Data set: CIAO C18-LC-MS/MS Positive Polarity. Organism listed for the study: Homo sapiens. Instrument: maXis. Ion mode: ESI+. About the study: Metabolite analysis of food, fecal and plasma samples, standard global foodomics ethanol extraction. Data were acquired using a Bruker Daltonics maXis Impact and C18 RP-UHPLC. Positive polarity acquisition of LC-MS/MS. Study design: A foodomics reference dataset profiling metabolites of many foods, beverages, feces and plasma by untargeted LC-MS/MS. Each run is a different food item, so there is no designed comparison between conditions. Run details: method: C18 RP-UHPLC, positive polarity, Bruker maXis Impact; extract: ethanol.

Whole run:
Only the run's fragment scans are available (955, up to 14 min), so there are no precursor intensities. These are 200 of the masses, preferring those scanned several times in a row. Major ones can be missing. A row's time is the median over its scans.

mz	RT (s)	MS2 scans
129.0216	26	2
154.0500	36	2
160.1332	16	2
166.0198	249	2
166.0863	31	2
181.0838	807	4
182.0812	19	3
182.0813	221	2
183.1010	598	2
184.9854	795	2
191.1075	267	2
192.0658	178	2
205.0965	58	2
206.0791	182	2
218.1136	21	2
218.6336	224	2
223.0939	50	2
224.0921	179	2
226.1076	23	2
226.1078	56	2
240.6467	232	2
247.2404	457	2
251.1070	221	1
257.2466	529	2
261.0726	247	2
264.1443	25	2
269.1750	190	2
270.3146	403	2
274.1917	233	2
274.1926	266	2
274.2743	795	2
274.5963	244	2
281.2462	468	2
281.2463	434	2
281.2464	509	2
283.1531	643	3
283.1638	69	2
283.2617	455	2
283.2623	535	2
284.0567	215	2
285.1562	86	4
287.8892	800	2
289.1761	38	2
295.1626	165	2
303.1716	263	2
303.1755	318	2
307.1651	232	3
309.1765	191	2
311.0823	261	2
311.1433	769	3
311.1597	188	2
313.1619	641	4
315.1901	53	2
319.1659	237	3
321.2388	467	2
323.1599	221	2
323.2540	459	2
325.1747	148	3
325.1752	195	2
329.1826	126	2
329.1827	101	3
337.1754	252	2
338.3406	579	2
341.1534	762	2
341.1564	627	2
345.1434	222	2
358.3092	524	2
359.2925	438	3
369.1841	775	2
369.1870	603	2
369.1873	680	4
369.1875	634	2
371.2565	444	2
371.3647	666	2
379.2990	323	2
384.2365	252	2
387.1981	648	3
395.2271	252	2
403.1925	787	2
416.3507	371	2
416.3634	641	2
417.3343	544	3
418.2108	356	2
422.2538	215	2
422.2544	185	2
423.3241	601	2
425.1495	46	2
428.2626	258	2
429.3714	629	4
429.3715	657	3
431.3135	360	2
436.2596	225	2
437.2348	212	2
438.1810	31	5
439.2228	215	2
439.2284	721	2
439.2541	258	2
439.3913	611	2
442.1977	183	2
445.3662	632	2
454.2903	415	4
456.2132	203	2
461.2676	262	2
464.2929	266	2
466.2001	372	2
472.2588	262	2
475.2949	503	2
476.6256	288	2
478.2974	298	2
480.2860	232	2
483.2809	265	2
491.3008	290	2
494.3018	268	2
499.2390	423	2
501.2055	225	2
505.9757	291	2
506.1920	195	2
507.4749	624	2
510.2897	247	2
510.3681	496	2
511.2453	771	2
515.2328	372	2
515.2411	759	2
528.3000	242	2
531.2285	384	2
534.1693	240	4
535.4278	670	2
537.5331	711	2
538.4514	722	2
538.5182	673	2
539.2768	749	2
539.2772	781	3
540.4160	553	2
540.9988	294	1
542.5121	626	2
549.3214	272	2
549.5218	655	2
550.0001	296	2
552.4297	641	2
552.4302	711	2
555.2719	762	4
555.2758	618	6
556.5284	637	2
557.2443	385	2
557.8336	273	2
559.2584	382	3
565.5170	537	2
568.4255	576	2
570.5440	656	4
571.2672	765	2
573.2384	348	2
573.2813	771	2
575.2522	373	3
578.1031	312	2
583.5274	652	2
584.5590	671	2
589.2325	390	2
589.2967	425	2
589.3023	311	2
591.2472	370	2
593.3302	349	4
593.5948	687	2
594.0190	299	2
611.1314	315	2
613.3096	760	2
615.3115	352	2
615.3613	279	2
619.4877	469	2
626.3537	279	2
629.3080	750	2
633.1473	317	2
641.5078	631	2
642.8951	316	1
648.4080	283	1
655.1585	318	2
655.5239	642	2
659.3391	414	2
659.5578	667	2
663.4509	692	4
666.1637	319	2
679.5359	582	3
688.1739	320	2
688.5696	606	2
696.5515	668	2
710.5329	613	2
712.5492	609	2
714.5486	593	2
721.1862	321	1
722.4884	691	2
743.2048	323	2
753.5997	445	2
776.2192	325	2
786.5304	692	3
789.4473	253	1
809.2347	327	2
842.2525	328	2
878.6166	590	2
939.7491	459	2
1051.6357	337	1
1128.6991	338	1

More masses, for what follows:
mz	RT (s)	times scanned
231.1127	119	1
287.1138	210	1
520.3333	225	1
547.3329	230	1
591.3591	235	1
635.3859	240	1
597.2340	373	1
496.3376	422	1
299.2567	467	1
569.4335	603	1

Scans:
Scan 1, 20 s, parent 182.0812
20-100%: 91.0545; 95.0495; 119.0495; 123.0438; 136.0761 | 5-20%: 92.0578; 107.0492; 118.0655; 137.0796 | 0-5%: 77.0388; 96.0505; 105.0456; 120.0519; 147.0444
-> Neutral formula C9H11NO3 ([M+H]+); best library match Tyrosine, SMILES NC(Cc1ccc(O)cc1)C(=O)O. A positional isomer or stereoisomer could give the same spectrum. Class: Carboxylic acids and derivatives.

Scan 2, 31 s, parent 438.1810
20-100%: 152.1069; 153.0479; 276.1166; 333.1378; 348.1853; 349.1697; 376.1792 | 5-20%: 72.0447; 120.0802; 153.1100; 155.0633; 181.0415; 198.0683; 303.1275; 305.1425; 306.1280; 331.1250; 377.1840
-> Tentatively CN1CCc2nc(C(=O)NC3CC(C(=O)N(C)C)CCC3NC(=O)C(=O)O)sc2C1 (C19H27N5O5S, [M+H]+). (p = 0.56).
Ranked candidates for C19H27N5O5S [M+H]+:
  CN1CCc2nc(C(=O)NC3CC(C(=O)N(C)C)CCC3NC(=O)C(=O)O)sc2C1: 0.56
  CN1CCc2nc(C(=O)NC3CCC(C(=O)N(C)C)CC3NC(=O)C(=O)O)sc2C1 (in silico): 0.04
  none of these: 0.40

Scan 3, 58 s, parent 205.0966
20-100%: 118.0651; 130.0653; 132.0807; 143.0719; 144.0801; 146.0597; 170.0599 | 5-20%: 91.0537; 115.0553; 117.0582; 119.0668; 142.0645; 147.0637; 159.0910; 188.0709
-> Neutral formula C11H12N2O2 ([M+H]+); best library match Tryptophan, SMILES OC(=O)C(N)Cc1c[nH]c2ccccc12. (Organoheterocyclic compounds > Indoles and derivatives)

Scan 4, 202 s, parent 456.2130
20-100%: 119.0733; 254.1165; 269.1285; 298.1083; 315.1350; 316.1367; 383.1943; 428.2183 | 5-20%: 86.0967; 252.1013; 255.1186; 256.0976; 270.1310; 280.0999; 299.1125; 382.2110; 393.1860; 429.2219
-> Neutral losses: CO to 428.2183. Tentatively Renieramide, CC(C)CC1NC(=O)C(N)Cc2ccc(O)c(c2)Oc2ccc(cc2)CC(C(=O)O)NC1=O or a related isomer (C24H29N3O6, [M+H]+). (p = 0.51). Likely class: Carboxylic acids and derivatives.
Ranked candidates for C24H29N3O6 [M+H]+:
  Renieramide, CC(C)CC1NC(=O)C(N)Cc2ccc(O)c(c2)Oc2ccc(cc2)CC(C(=O)O)NC1=O: 0.35
  CCC(C)C1NC(=O)C(N)Cc2ccc(O)c(c2)Oc2ccc(cc2)CC(C(=O)O)NC1=O (in silico): 0.07
  none of these: 0.58

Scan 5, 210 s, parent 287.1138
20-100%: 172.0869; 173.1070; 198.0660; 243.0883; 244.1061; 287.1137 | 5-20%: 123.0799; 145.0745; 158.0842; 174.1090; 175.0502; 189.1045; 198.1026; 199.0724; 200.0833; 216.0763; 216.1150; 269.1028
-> Likely 10-(2-hydroxyethyl)-7,8-dimethylbenzo[g]pteridine-2,4-dione, Cc1cc2nc3c(=O)[nH]c(=O)nc-3n(CCO)c2cc1C (C14H14N4O3, [M+H]+). (p = 0.76). Likely class: Pteridines and derivatives.
Ranked candidates for C14H14N4O3 [M+H]+:
  10-(2-hydroxyethyl)-7,8-dimethylbenzo[g]pteridine-2,4-dione, Cc1cc2nc3c(=O)[nH]c(=O)nc-3n(CCO)c2cc1C: 0.76
  none of these: 0.24

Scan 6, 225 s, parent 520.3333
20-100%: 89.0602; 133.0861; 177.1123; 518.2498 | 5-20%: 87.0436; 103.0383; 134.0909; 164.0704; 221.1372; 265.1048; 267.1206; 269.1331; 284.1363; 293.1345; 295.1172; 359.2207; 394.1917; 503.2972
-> Likely undecaethylene glycol, OCCOCCOCCOCCOCCOCCOCCOCCOCCOCCOCCO (C22H46O12, [M+NH4]+). (p = 0.82). Likely class: Organooxygen compounds.
Ranked candidates for C22H46O12 [M+NH4]+:
  undecaethylene glycol, OCCOCCOCCOCCOCCOCCOCCOCCOCCOCCOCCO: 0.82
  none of these: 0.18

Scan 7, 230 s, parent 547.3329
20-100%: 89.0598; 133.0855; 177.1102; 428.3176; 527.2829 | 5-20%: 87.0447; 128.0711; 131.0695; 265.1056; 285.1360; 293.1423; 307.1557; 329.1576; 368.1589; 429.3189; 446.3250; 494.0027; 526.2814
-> Likely dodecaethylene glycol, OCCOCCOCCOCCOCCOCCOCCOCCOCCOCCOCCOCCO (C24H50O13, [M+H]+). (p = 0.79). Likely class: Organooxygen compounds.
Ranked candidates for C24H50O13 [M+H]+:
  dodecaethylene glycol, OCCOCCOCCOCCOCCOCCOCCOCCOCCOCCOCCOCCO: 0.79
  none of these: 0.21

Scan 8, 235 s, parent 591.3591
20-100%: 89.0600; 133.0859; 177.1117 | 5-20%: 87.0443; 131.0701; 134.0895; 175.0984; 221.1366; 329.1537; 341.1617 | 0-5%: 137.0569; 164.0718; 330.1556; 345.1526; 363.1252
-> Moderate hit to HO-PEG13-OH, OCCOCCOCCOCCOCCOCCOCCOCCOCCOCCOCCOCCOCCO; C26H54O14 as [M+H]+. The formula is firmer than the structure.

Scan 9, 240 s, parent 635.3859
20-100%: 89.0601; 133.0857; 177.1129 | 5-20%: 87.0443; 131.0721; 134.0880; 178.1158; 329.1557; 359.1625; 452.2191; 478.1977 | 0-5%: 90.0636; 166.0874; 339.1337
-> Likely HO-PEG14-OH, OCCOCCOCCOCCOCCOCCOCCOCCOCCOCCOCCOCCOCCOCCO (C28H58O15, [M+H]+). (p = 0.72). Likely class: Organooxygen compounds. This scan alone may not settle the call.
Ranked candidates for C28H58O15 [M+H]+:
  HO-PEG14-OH, OCCOCCOCCOCCOCCOCCOCCOCCOCCOCCOCCOCCOCCOCCO: 0.72
  none of these: 0.28

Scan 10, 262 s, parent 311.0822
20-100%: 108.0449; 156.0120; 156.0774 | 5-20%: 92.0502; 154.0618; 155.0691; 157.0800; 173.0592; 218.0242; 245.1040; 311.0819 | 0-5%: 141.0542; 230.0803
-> [M+H]+ of C12H14N4O4S; probably Sulfadimethoxine, COc1cc(NS(=O)(=O)c2ccc(N)cc2)nc(OC)n1 or a near isomer. (p = 0.76).
Ranked candidates for C12H14N4O4S [M+H]+:
  Sulfadimethoxine, COc1cc(NS(=O)(=O)c2ccc(N)cc2)nc(OC)n1: 0.37
  Sulfadoxine, COc1ncnc(NS(=O)(=O)c2ccc(N)cc2)c1OC: 0.11
  sulphamoprine, COc1cc(OC)nc(NS(=O)(=O)c2ccc(N)cc2)n1: 0.04
  none of these: 0.48

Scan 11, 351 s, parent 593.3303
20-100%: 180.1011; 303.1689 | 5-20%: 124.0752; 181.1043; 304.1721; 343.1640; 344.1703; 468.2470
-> Tentatively Urobilinogen, CCC1=C(C)C(Cc2[nH]c(Cc3[nH]c(CC4NC(=O)C(C)=C4CC)c(C)c3CCC(=O)O)c(CCC(=O)O)c2C)NC1=O (C33H44N4O6, [M+H]+). (p = 0.69). Likely class: Tetrapyrroles and derivatives.
Ranked candidates for C33H44N4O6 [M+H]+:
  Urobilinogen, CCC1=C(C)C(Cc2[nH]c(Cc3[nH]c(CC4NC(=O)C(C)=C4CC)c(C)c3CCC(=O)O)c(CCC(=O)O)c2C)NC1=O: 0.69
  CCC1=C(C)C(Cc2[nH]c(Cc3[nH]c(CC4NC(=O)C(CC)=C4C)c(C)c3CCC(=O)O)c(CCC(=O)O)c2C)NC1=O: 0.06
  none of these: 0.25

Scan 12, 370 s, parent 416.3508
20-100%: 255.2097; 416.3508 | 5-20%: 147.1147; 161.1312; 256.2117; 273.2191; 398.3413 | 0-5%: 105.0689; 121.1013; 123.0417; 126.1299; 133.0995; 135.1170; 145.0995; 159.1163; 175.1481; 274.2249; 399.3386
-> Neutral losses: H2O to 398.3413. [M+H]+ of C27H45NO2; probably Tomatidine, CC1CCC2(NC1)OC1CC3C4CCC5CC(O)CCC5(C)C4CCC3(C)C1C2C or a near isomer. (p = 0.89).
Ranked candidates for C27H45NO2 [M+H]+:
  Tomatidine, CC1CCC2(NC1)OC1CC3C4CCC5CC(O)CCC5(C)C4CCC3(C)C1C2C: 0.49
  CC1=C(CCC(C)CN)OC2CC3C4CCC5CC(O)CCC5(C)C4CCC3(C)C12: 0.13
  COC1CCC2C(CCC3C2CCC2(C)C3CC3OC4(CCC(C)CN4)C(C)C32)C1: 0.06
  CC1CCC2(NC1)OC1CC3C4CCC5CCCCC5(C)C4CCC3(C)C1(O)C2C (in silico): 0.03
  none of these: 0.29

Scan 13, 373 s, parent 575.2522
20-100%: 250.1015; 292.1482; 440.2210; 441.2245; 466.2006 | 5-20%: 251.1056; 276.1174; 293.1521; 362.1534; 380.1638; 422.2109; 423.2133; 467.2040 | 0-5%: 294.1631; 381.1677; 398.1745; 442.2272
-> Formula C33H35FN2O6, ion [M+H]+. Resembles para-Hydroxyatorvastatin (CC(C)c1c(C(=O)Nc2ccc(O)cc2)c(-c2ccccc2)c(-c2ccc(F)cc2)n1CCC(O)CC(O)CC(=O)O) but not peak for peak; possibly an isomer. The spectrum does not separate it from ortho-Hydroxyatorvastatin (CC(C)c1c(C(=O)Nc2ccccc2O)c(-c2ccccc2)c(-c2ccc(F)cc2)n1CCC(O)CC(O)CC(=O)O).

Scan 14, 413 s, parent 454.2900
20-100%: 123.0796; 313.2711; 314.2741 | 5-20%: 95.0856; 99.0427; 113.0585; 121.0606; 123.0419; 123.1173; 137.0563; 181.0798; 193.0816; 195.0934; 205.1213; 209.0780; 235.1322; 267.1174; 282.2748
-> lysophosphatidylethanolamine; LPE 16:0; C21H44NO7P; [M+H]+.

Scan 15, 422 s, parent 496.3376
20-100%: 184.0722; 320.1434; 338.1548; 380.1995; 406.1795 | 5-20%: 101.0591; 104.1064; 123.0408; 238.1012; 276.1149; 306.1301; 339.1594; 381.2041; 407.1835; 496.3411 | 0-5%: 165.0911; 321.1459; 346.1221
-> [M+H]+ of LPC 16:0, C24H50NO7P (rule-based lipid annotation).

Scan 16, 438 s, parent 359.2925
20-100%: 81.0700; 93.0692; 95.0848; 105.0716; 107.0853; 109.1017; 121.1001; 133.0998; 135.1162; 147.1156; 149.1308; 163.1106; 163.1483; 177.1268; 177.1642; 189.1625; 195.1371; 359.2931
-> Neutral formula C24H40O3 ([M+H-H2O]+); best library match Lithocholic acid, SMILES CC(CCC(=O)O)C1CCC2C3CCC4CC(O)CCC4(C)C3CCC12C.

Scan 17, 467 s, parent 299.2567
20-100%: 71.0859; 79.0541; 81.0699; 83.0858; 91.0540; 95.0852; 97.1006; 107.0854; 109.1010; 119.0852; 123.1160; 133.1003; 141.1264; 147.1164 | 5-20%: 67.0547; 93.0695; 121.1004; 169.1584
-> Tentatively 10-Oxooctadecanoic acid, CCCCCCCCC(=O)CCCCCCCCC(=O)O (C18H34O3, [M+H]+). (p = 0.65).
Ranked candidates for C18H34O3 [M+H]+:
  10-Oxooctadecanoic acid, CCCCCCCCC(=O)CCCCCCCCC(=O)O: 0.65
  none of these: 0.35

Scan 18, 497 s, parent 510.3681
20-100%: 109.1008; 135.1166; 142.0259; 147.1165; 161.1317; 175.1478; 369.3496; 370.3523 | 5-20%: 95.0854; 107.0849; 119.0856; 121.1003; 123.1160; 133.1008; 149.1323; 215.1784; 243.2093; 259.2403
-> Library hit: CC(C)CCCC(C)C1CCC2C3CC=C4CC(OP(=O)(O)OCCN)CCC4(C)C3CCC12C; C29H52NO4P; [M+H]+.

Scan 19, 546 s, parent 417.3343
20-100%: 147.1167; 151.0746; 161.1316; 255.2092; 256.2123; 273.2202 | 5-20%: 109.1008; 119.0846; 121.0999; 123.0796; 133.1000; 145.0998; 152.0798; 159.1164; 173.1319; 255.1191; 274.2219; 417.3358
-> [M+H]+ of C27H44O3. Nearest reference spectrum Tigogenin, CC1CCC2(OC1)OC1CC3C4CCC5CC(O)CCC5(C)C4CCC3(C)C1C2C; the fit is partial, so an isomer is as likely.

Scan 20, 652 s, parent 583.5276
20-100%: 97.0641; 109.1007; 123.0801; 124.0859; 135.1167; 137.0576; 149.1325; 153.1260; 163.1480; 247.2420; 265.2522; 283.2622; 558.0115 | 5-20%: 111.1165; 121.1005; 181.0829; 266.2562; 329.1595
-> Tentatively 12-(12-hydroxyoctadecanoyloxy)octadecanoic acid, CCCCCCC(O)CCCCCCCCCCC(=O)OC(CCCCCC)CCCCCCCCCCC(=O)O or a related isomer (C36H70O5, [M+H]+). (p = 0.51).
Ranked candidates for C36H70O5 [M+H]+:
  12-(12-hydroxyoctadecanoyloxy)octadecanoic acid, CCCCCCC(O)CCCCCCCCCCC(=O)OC(CCCCCC)CCCCCCCCCCC(=O)O: 0.15
  12-(7-hydroxyoctadecanoyloxy)octadecanoic acid, CCCCCCCCCCCC(O)CCCCCC(=O)OC(CCCCCC)CCCCCCCCCCC(=O)O: 0.09
  18-(18-hydroxyoctadecanoyloxy)octadecanoic acid, O=C(O)CCCCCCCCCCCCCCCCCOC(=O)CCCCCCCCCCCCCCCCCO: 0.06
  4-(12-hydroxyoctadecanoyloxy)octadecanoic acid, CCCCCCCCCCCCCCC(CCC(=O)O)OC(=O)CCCCCCCCCCC(O)CCCCCC: 0.04
  12-hydroxyoctadecanoyl 12-hydroxyoctadecanoate, CCCCCCC(O)CCCCCCCCCCC(=O)OC(=O)CCCCCCCCCCC(O)CCCCCC: 0.04
  none of these: 0.62

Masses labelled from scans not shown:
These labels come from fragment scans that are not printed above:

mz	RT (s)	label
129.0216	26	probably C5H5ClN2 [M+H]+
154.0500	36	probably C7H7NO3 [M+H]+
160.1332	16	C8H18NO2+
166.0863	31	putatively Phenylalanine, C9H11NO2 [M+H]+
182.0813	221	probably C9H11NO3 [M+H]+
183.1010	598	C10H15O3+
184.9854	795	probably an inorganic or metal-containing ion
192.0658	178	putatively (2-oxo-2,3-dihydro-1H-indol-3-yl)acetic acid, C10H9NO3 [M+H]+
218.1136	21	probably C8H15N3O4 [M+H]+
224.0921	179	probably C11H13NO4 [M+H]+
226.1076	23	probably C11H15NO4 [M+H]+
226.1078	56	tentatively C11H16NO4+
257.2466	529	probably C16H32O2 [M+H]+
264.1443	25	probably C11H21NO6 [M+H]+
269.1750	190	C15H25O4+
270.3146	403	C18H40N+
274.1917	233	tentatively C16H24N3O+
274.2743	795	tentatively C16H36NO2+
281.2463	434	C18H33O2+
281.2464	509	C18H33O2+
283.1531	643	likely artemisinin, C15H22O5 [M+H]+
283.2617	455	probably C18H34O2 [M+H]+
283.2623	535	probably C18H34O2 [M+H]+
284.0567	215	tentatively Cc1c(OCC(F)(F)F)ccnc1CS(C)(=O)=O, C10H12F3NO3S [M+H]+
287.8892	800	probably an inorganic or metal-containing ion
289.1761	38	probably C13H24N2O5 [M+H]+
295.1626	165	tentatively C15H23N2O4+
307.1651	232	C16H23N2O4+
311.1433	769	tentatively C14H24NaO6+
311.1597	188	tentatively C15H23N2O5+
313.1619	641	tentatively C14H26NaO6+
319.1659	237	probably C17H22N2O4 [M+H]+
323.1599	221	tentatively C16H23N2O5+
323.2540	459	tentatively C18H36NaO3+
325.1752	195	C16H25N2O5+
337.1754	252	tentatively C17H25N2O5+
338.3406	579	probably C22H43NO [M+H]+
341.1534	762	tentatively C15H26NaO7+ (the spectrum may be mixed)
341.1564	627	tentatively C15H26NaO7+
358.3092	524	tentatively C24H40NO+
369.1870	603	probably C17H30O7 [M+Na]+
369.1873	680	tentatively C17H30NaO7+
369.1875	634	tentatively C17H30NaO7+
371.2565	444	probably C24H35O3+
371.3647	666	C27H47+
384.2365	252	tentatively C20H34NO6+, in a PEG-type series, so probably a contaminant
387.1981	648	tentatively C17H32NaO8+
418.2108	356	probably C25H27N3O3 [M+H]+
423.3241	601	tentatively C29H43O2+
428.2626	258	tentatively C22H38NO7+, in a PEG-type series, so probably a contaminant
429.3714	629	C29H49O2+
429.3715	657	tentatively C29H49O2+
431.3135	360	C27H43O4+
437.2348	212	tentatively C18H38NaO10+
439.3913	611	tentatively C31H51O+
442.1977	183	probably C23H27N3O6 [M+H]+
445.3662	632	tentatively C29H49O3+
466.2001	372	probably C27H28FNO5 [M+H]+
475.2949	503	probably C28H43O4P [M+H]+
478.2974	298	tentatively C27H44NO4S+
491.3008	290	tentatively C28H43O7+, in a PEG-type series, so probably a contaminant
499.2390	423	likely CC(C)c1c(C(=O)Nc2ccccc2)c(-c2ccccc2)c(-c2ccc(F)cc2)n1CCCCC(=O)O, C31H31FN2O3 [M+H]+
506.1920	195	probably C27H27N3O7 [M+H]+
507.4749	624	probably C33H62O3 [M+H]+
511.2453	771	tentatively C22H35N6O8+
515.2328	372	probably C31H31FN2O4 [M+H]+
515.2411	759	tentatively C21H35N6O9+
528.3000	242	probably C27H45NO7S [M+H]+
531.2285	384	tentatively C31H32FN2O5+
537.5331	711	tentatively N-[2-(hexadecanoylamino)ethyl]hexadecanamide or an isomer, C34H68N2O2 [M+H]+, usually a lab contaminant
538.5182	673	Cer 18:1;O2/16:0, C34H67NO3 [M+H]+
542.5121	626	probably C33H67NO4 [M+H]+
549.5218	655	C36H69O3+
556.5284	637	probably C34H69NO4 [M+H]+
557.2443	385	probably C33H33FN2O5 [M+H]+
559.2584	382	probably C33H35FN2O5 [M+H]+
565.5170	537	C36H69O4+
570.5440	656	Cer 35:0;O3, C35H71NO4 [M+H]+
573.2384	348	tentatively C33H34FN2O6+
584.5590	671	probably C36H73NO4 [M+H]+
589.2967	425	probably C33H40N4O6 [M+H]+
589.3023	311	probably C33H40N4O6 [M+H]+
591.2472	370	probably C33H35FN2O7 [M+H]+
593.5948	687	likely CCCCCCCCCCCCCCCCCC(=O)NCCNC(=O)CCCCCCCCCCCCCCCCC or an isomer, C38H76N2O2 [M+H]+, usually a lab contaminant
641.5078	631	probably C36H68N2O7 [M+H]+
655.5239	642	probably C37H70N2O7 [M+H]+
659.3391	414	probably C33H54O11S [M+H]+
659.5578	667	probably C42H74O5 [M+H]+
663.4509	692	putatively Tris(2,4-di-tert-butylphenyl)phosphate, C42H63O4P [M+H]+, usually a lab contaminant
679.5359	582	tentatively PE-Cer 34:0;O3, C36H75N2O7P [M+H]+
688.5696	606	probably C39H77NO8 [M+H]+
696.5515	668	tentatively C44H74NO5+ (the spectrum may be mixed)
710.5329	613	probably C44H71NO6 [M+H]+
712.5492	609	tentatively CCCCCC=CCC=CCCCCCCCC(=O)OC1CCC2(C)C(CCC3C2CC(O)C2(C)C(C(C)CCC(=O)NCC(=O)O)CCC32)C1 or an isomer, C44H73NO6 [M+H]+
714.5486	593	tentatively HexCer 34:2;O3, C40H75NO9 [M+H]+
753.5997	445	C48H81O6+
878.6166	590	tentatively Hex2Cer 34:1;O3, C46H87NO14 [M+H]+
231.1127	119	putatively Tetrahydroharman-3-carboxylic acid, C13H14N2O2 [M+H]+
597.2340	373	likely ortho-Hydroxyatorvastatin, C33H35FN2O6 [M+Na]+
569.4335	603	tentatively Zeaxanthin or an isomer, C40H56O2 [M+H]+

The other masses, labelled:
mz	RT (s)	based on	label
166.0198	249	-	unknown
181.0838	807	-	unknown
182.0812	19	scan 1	putatively Tyrosine, C9H11NO3 [M+H]+
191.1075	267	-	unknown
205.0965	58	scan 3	putatively Tryptophan, C11H12N2O2 [M+H]+
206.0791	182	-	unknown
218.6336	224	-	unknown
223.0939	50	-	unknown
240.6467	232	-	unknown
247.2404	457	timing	probably [M+H-2H2O]+ of the molecule that gives 283.2617 (C18H34O2)
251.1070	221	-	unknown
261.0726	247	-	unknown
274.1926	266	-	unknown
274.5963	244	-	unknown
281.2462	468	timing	probably [M+H-H2O]+ of the molecule that gives 299.2567 (tentatively 10-Oxooctadecanoic acid)
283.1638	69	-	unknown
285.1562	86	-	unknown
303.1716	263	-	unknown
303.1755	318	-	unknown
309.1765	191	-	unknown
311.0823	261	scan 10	likely Sulfadimethoxine or an isomer, C12H14N4O4S [M+H]+, often an added standard
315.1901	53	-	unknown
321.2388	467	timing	probably [M+Na]+ of the molecule that gives 299.2567 (tentatively 10-Oxooctadecanoic acid)
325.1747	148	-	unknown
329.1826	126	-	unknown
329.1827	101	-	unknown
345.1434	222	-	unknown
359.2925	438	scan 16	putatively Lithocholic acid, C24H40O3 [M+H-H2O]+
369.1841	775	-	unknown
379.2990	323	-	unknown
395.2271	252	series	probably an ethoxylated polymer, one of a series with steps of C2H4O
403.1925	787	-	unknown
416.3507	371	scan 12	likely Tomatidine or an isomer, C27H45NO2 [M+H]+
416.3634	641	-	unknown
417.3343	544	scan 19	tentatively Tigogenin or an isomer, C27H44O3 [M+H]+
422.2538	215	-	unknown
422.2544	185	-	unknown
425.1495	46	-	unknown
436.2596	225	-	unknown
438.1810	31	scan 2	tentatively CN1CCc2nc(C(=O)NC3CC(C(=O)N(C)C)CCC3NC(=O)C(=O)O)sc2C1, C19H27N5O5S [M+H]+
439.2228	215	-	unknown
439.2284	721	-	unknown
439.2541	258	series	probably an ethoxylated polymer, one of a series with steps of C2H4O
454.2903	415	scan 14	LPE 16:0, C21H44NO7P [M+H]+
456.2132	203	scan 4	tentatively Renieramide or an isomer, C24H29N3O6 [M+H]+
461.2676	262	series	probably an ethoxylated polymer, one of a series with steps of C2H4O
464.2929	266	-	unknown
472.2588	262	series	probably an ethoxylated polymer, one of a series with steps of C2H4O
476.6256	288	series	probably an ethoxylated polymer, one of a series with steps of C2H4O
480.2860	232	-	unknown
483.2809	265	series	probably an ethoxylated polymer, one of a series with steps of C2H4O
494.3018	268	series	probably an ethoxylated polymer, one of a series with steps of C2H4O
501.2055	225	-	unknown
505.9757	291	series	probably an ethoxylated polymer, one of a series with steps of C2H4O
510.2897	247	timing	probably [M+H-H2O]+ of the molecule that gives 528.3000 (C27H45NO7S)
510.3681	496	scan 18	putatively CC(C)CCCC(C)C1CCC2C3CC=C4CC(OP(=O)(O)OCCN)CCC4(C)C3CCC12C, C29H52NO4P [M+H]+
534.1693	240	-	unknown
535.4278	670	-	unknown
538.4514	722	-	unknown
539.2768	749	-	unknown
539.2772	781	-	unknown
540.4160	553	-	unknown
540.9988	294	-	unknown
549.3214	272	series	probably an ethoxylated polymer, one of a series with steps of C2H4O
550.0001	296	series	probably an ethoxylated polymer, one of a series with steps of C2H4O
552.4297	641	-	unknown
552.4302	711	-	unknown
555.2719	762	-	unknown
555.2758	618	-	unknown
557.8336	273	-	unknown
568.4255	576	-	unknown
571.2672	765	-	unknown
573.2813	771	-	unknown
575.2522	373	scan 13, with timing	tentatively para-Hydroxyatorvastatin or an isomer, C33H35FN2O6 [M+H]+, though it may just be [M+H]+ of the molecule that gives 597.2340 (likely ortho-Hydroxyatorvastatin)
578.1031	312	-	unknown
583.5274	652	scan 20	tentatively 12-(12-hydroxyoctadecanoyloxy)octadecanoic acid or an isomer, C36H70O5 [M+H]+, usually a lab contaminant
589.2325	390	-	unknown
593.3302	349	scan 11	tentatively Urobilinogen, C33H44N4O6 [M+H]+
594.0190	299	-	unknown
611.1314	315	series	probably an ethoxylated polymer, one of a series with steps of C2H4O
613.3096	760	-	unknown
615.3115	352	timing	probably [M+Na]+ of the molecule that gives 593.3302 (tentatively Urobilinogen)
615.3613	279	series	probably an ethoxylated polymer, one of a series with steps of C2H4O
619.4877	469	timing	probably [2M+Na]+ of the molecule that gives 299.2567 (tentatively 10-Oxooctadecanoic acid)
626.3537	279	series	probably an ethoxylated polymer, one of a series with steps of C2H4O
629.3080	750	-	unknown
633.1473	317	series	probably an ethoxylated polymer, one of a series with steps of C2H4O
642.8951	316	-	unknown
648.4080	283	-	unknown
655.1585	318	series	probably an ethoxylated polymer, one of a series with steps of C2H4O
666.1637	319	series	probably an ethoxylated polymer, one of a series with steps of C2H4O
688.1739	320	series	probably an ethoxylated polymer, one of a series with steps of C2H4O
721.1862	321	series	probably an ethoxylated polymer, one of a series with steps of C2H4O
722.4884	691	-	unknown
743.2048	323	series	probably an ethoxylated polymer, one of a series with steps of C2H4O
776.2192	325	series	probably an ethoxylated polymer, one of a series with steps of C2H4O
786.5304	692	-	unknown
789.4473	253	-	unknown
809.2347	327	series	probably an ethoxylated polymer, one of a series with steps of C2H4O
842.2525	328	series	probably an ethoxylated polymer, one of a series with steps of C2H4O
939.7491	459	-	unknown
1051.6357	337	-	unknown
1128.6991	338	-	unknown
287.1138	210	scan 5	likely 10-(2-hydroxyethyl)-7,8-dimethylbenzo[g]pteridine-2,4-dione, C14H14N4O3 [M+H]+
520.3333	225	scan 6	likely undecaethylene glycol, C22H46O12 [M+NH4]+, usually a lab contaminant
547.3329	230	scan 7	likely dodecaethylene glycol, C24H50O13 [M+H]+, usually a lab contaminant
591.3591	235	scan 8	tentatively HO-PEG13-OH or an isomer, C26H54O14 [M+H]+, usually a lab contaminant
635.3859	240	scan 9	likely HO-PEG14-OH, C28H58O15 [M+H]+, usually a lab contaminant
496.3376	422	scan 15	LPC 16:0, C24H50NO7P [M+H]+
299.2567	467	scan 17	tentatively 10-Oxooctadecanoic acid, C18H34O3 [M+H]+

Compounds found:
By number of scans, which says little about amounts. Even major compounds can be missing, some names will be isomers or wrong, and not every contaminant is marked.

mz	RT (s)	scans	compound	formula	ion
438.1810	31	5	tentatively CN1CCc2nc(C(=O)NC3CC(C(=O)N(C)C)CCC3NC(=O)C(=O)O)sc2C1	C19H27N5O5S	[M+H]+
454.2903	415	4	LPE 16:0	C21H44NO7P	[M+H]+
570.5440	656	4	Cer 35:0;O3	C35H71NO4	[M+H]+
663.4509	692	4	putatively Tris(2,4-di-tert-butylphenyl)phosphate, usually a lab contaminant	C42H63O4P	[M+H]+
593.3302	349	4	tentatively Urobilinogen	C33H44N4O6	[M+H]+
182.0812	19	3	putatively Tyrosine	C9H11NO3	[M+H]+
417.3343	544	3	tentatively Tigogenin or an isomer	C27H44O3	[M+H]+
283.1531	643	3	likely artemisinin	C15H22O5	[M+H]+
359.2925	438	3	putatively Lithocholic acid	C24H40O3	[M+H-H2O]+
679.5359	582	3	tentatively PE-Cer 34:0;O3	C36H75N2O7P	[M+H]+
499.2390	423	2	likely CC(C)c1c(C(=O)Nc2ccccc2)c(-c2ccccc2)c(-c2ccc(F)cc2)n1CCCCC(=O)O	C31H31FN2O3	[M+H]+
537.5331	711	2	tentatively N-[2-(hexadecanoylamino)ethyl]hexadecanamide or an isomer, usually a lab contaminant	C34H68N2O2	[M+H]+
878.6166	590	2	tentatively Hex2Cer 34:1;O3	C46H87NO14	[M+H]+
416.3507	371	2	likely Tomatidine or an isomer	C27H45NO2	[M+H]+
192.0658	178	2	putatively (2-oxo-2,3-dihydro-1H-indol-3-yl)acetic acid	C10H9NO3	[M+H]+
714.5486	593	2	tentatively HexCer 34:2;O3	C40H75NO9	[M+H]+
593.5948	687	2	likely CCCCCCCCCCCCCCCCCC(=O)NCCNC(=O)CCCCCCCCCCCCCCCCC or an isomer, usually a lab contaminant	C38H76N2O2	[M+H]+
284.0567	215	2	tentatively Cc1c(OCC(F)(F)F)ccnc1CS(C)(=O)=O	C10H12F3NO3S	[M+H]+
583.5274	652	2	tentatively 12-(12-hydroxyoctadecanoyloxy)octadecanoic acid or an isomer, usually a lab contaminant	C36H70O5	[M+H]+
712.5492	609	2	tentatively CCCCCC=CCC=CCCCCCCCC(=O)OC1CCC2(C)C(CCC3C2CC(O)C2(C)C(C(C)CCC(=O)NCC(=O)O)CCC32)C1 or an isomer	C44H73NO6	[M+H]+
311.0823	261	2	likely Sulfadimethoxine or an isomer, often an added standard	C12H14N4O4S	[M+H]+
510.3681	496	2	putatively CC(C)CCCC(C)C1CCC2C3CC=C4CC(OP(=O)(O)OCCN)CCC4(C)C3CCC12C	C29H52NO4P	[M+H]+
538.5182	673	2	Cer 18:1;O2/16:0	C34H67NO3	[M+H]+
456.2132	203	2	tentatively Renieramide or an isomer	C24H29N3O6	[M+H]+
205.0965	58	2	putatively Tryptophan	C11H12N2O2	[M+H]+
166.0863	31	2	putatively Phenylalanine	C9H11NO2	[M+H]+
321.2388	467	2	tentatively 10-Oxooctadecanoic acid	C18H34O3	probably [M+Na]+
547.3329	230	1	likely dodecaethylene glycol, usually a lab contaminant	C24H50O13	[M+H]+
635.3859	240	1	likely HO-PEG14-OH, usually a lab contaminant	C28H58O15	[M+H]+
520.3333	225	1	likely undecaethylene glycol, usually a lab contaminant	C22H46O12	[M+NH4]+
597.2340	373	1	likely ortho-Hydroxyatorvastatin	C33H35FN2O6	[M+Na]+
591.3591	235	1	tentatively HO-PEG13-OH or an isomer, usually a lab contaminant	C26H54O14	[M+H]+
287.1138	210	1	likely 10-(2-hydroxyethyl)-7,8-dimethylbenzo[g]pteridine-2,4-dione	C14H14N4O3	[M+H]+
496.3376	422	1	LPC 16:0	C24H50NO7P	[M+H]+
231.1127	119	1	putatively Tetrahydroharman-3-carboxylic acid	C13H14N2O2	[M+H]+
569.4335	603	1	tentatively Zeaxanthin or an isomer	C40H56O2	[M+H]+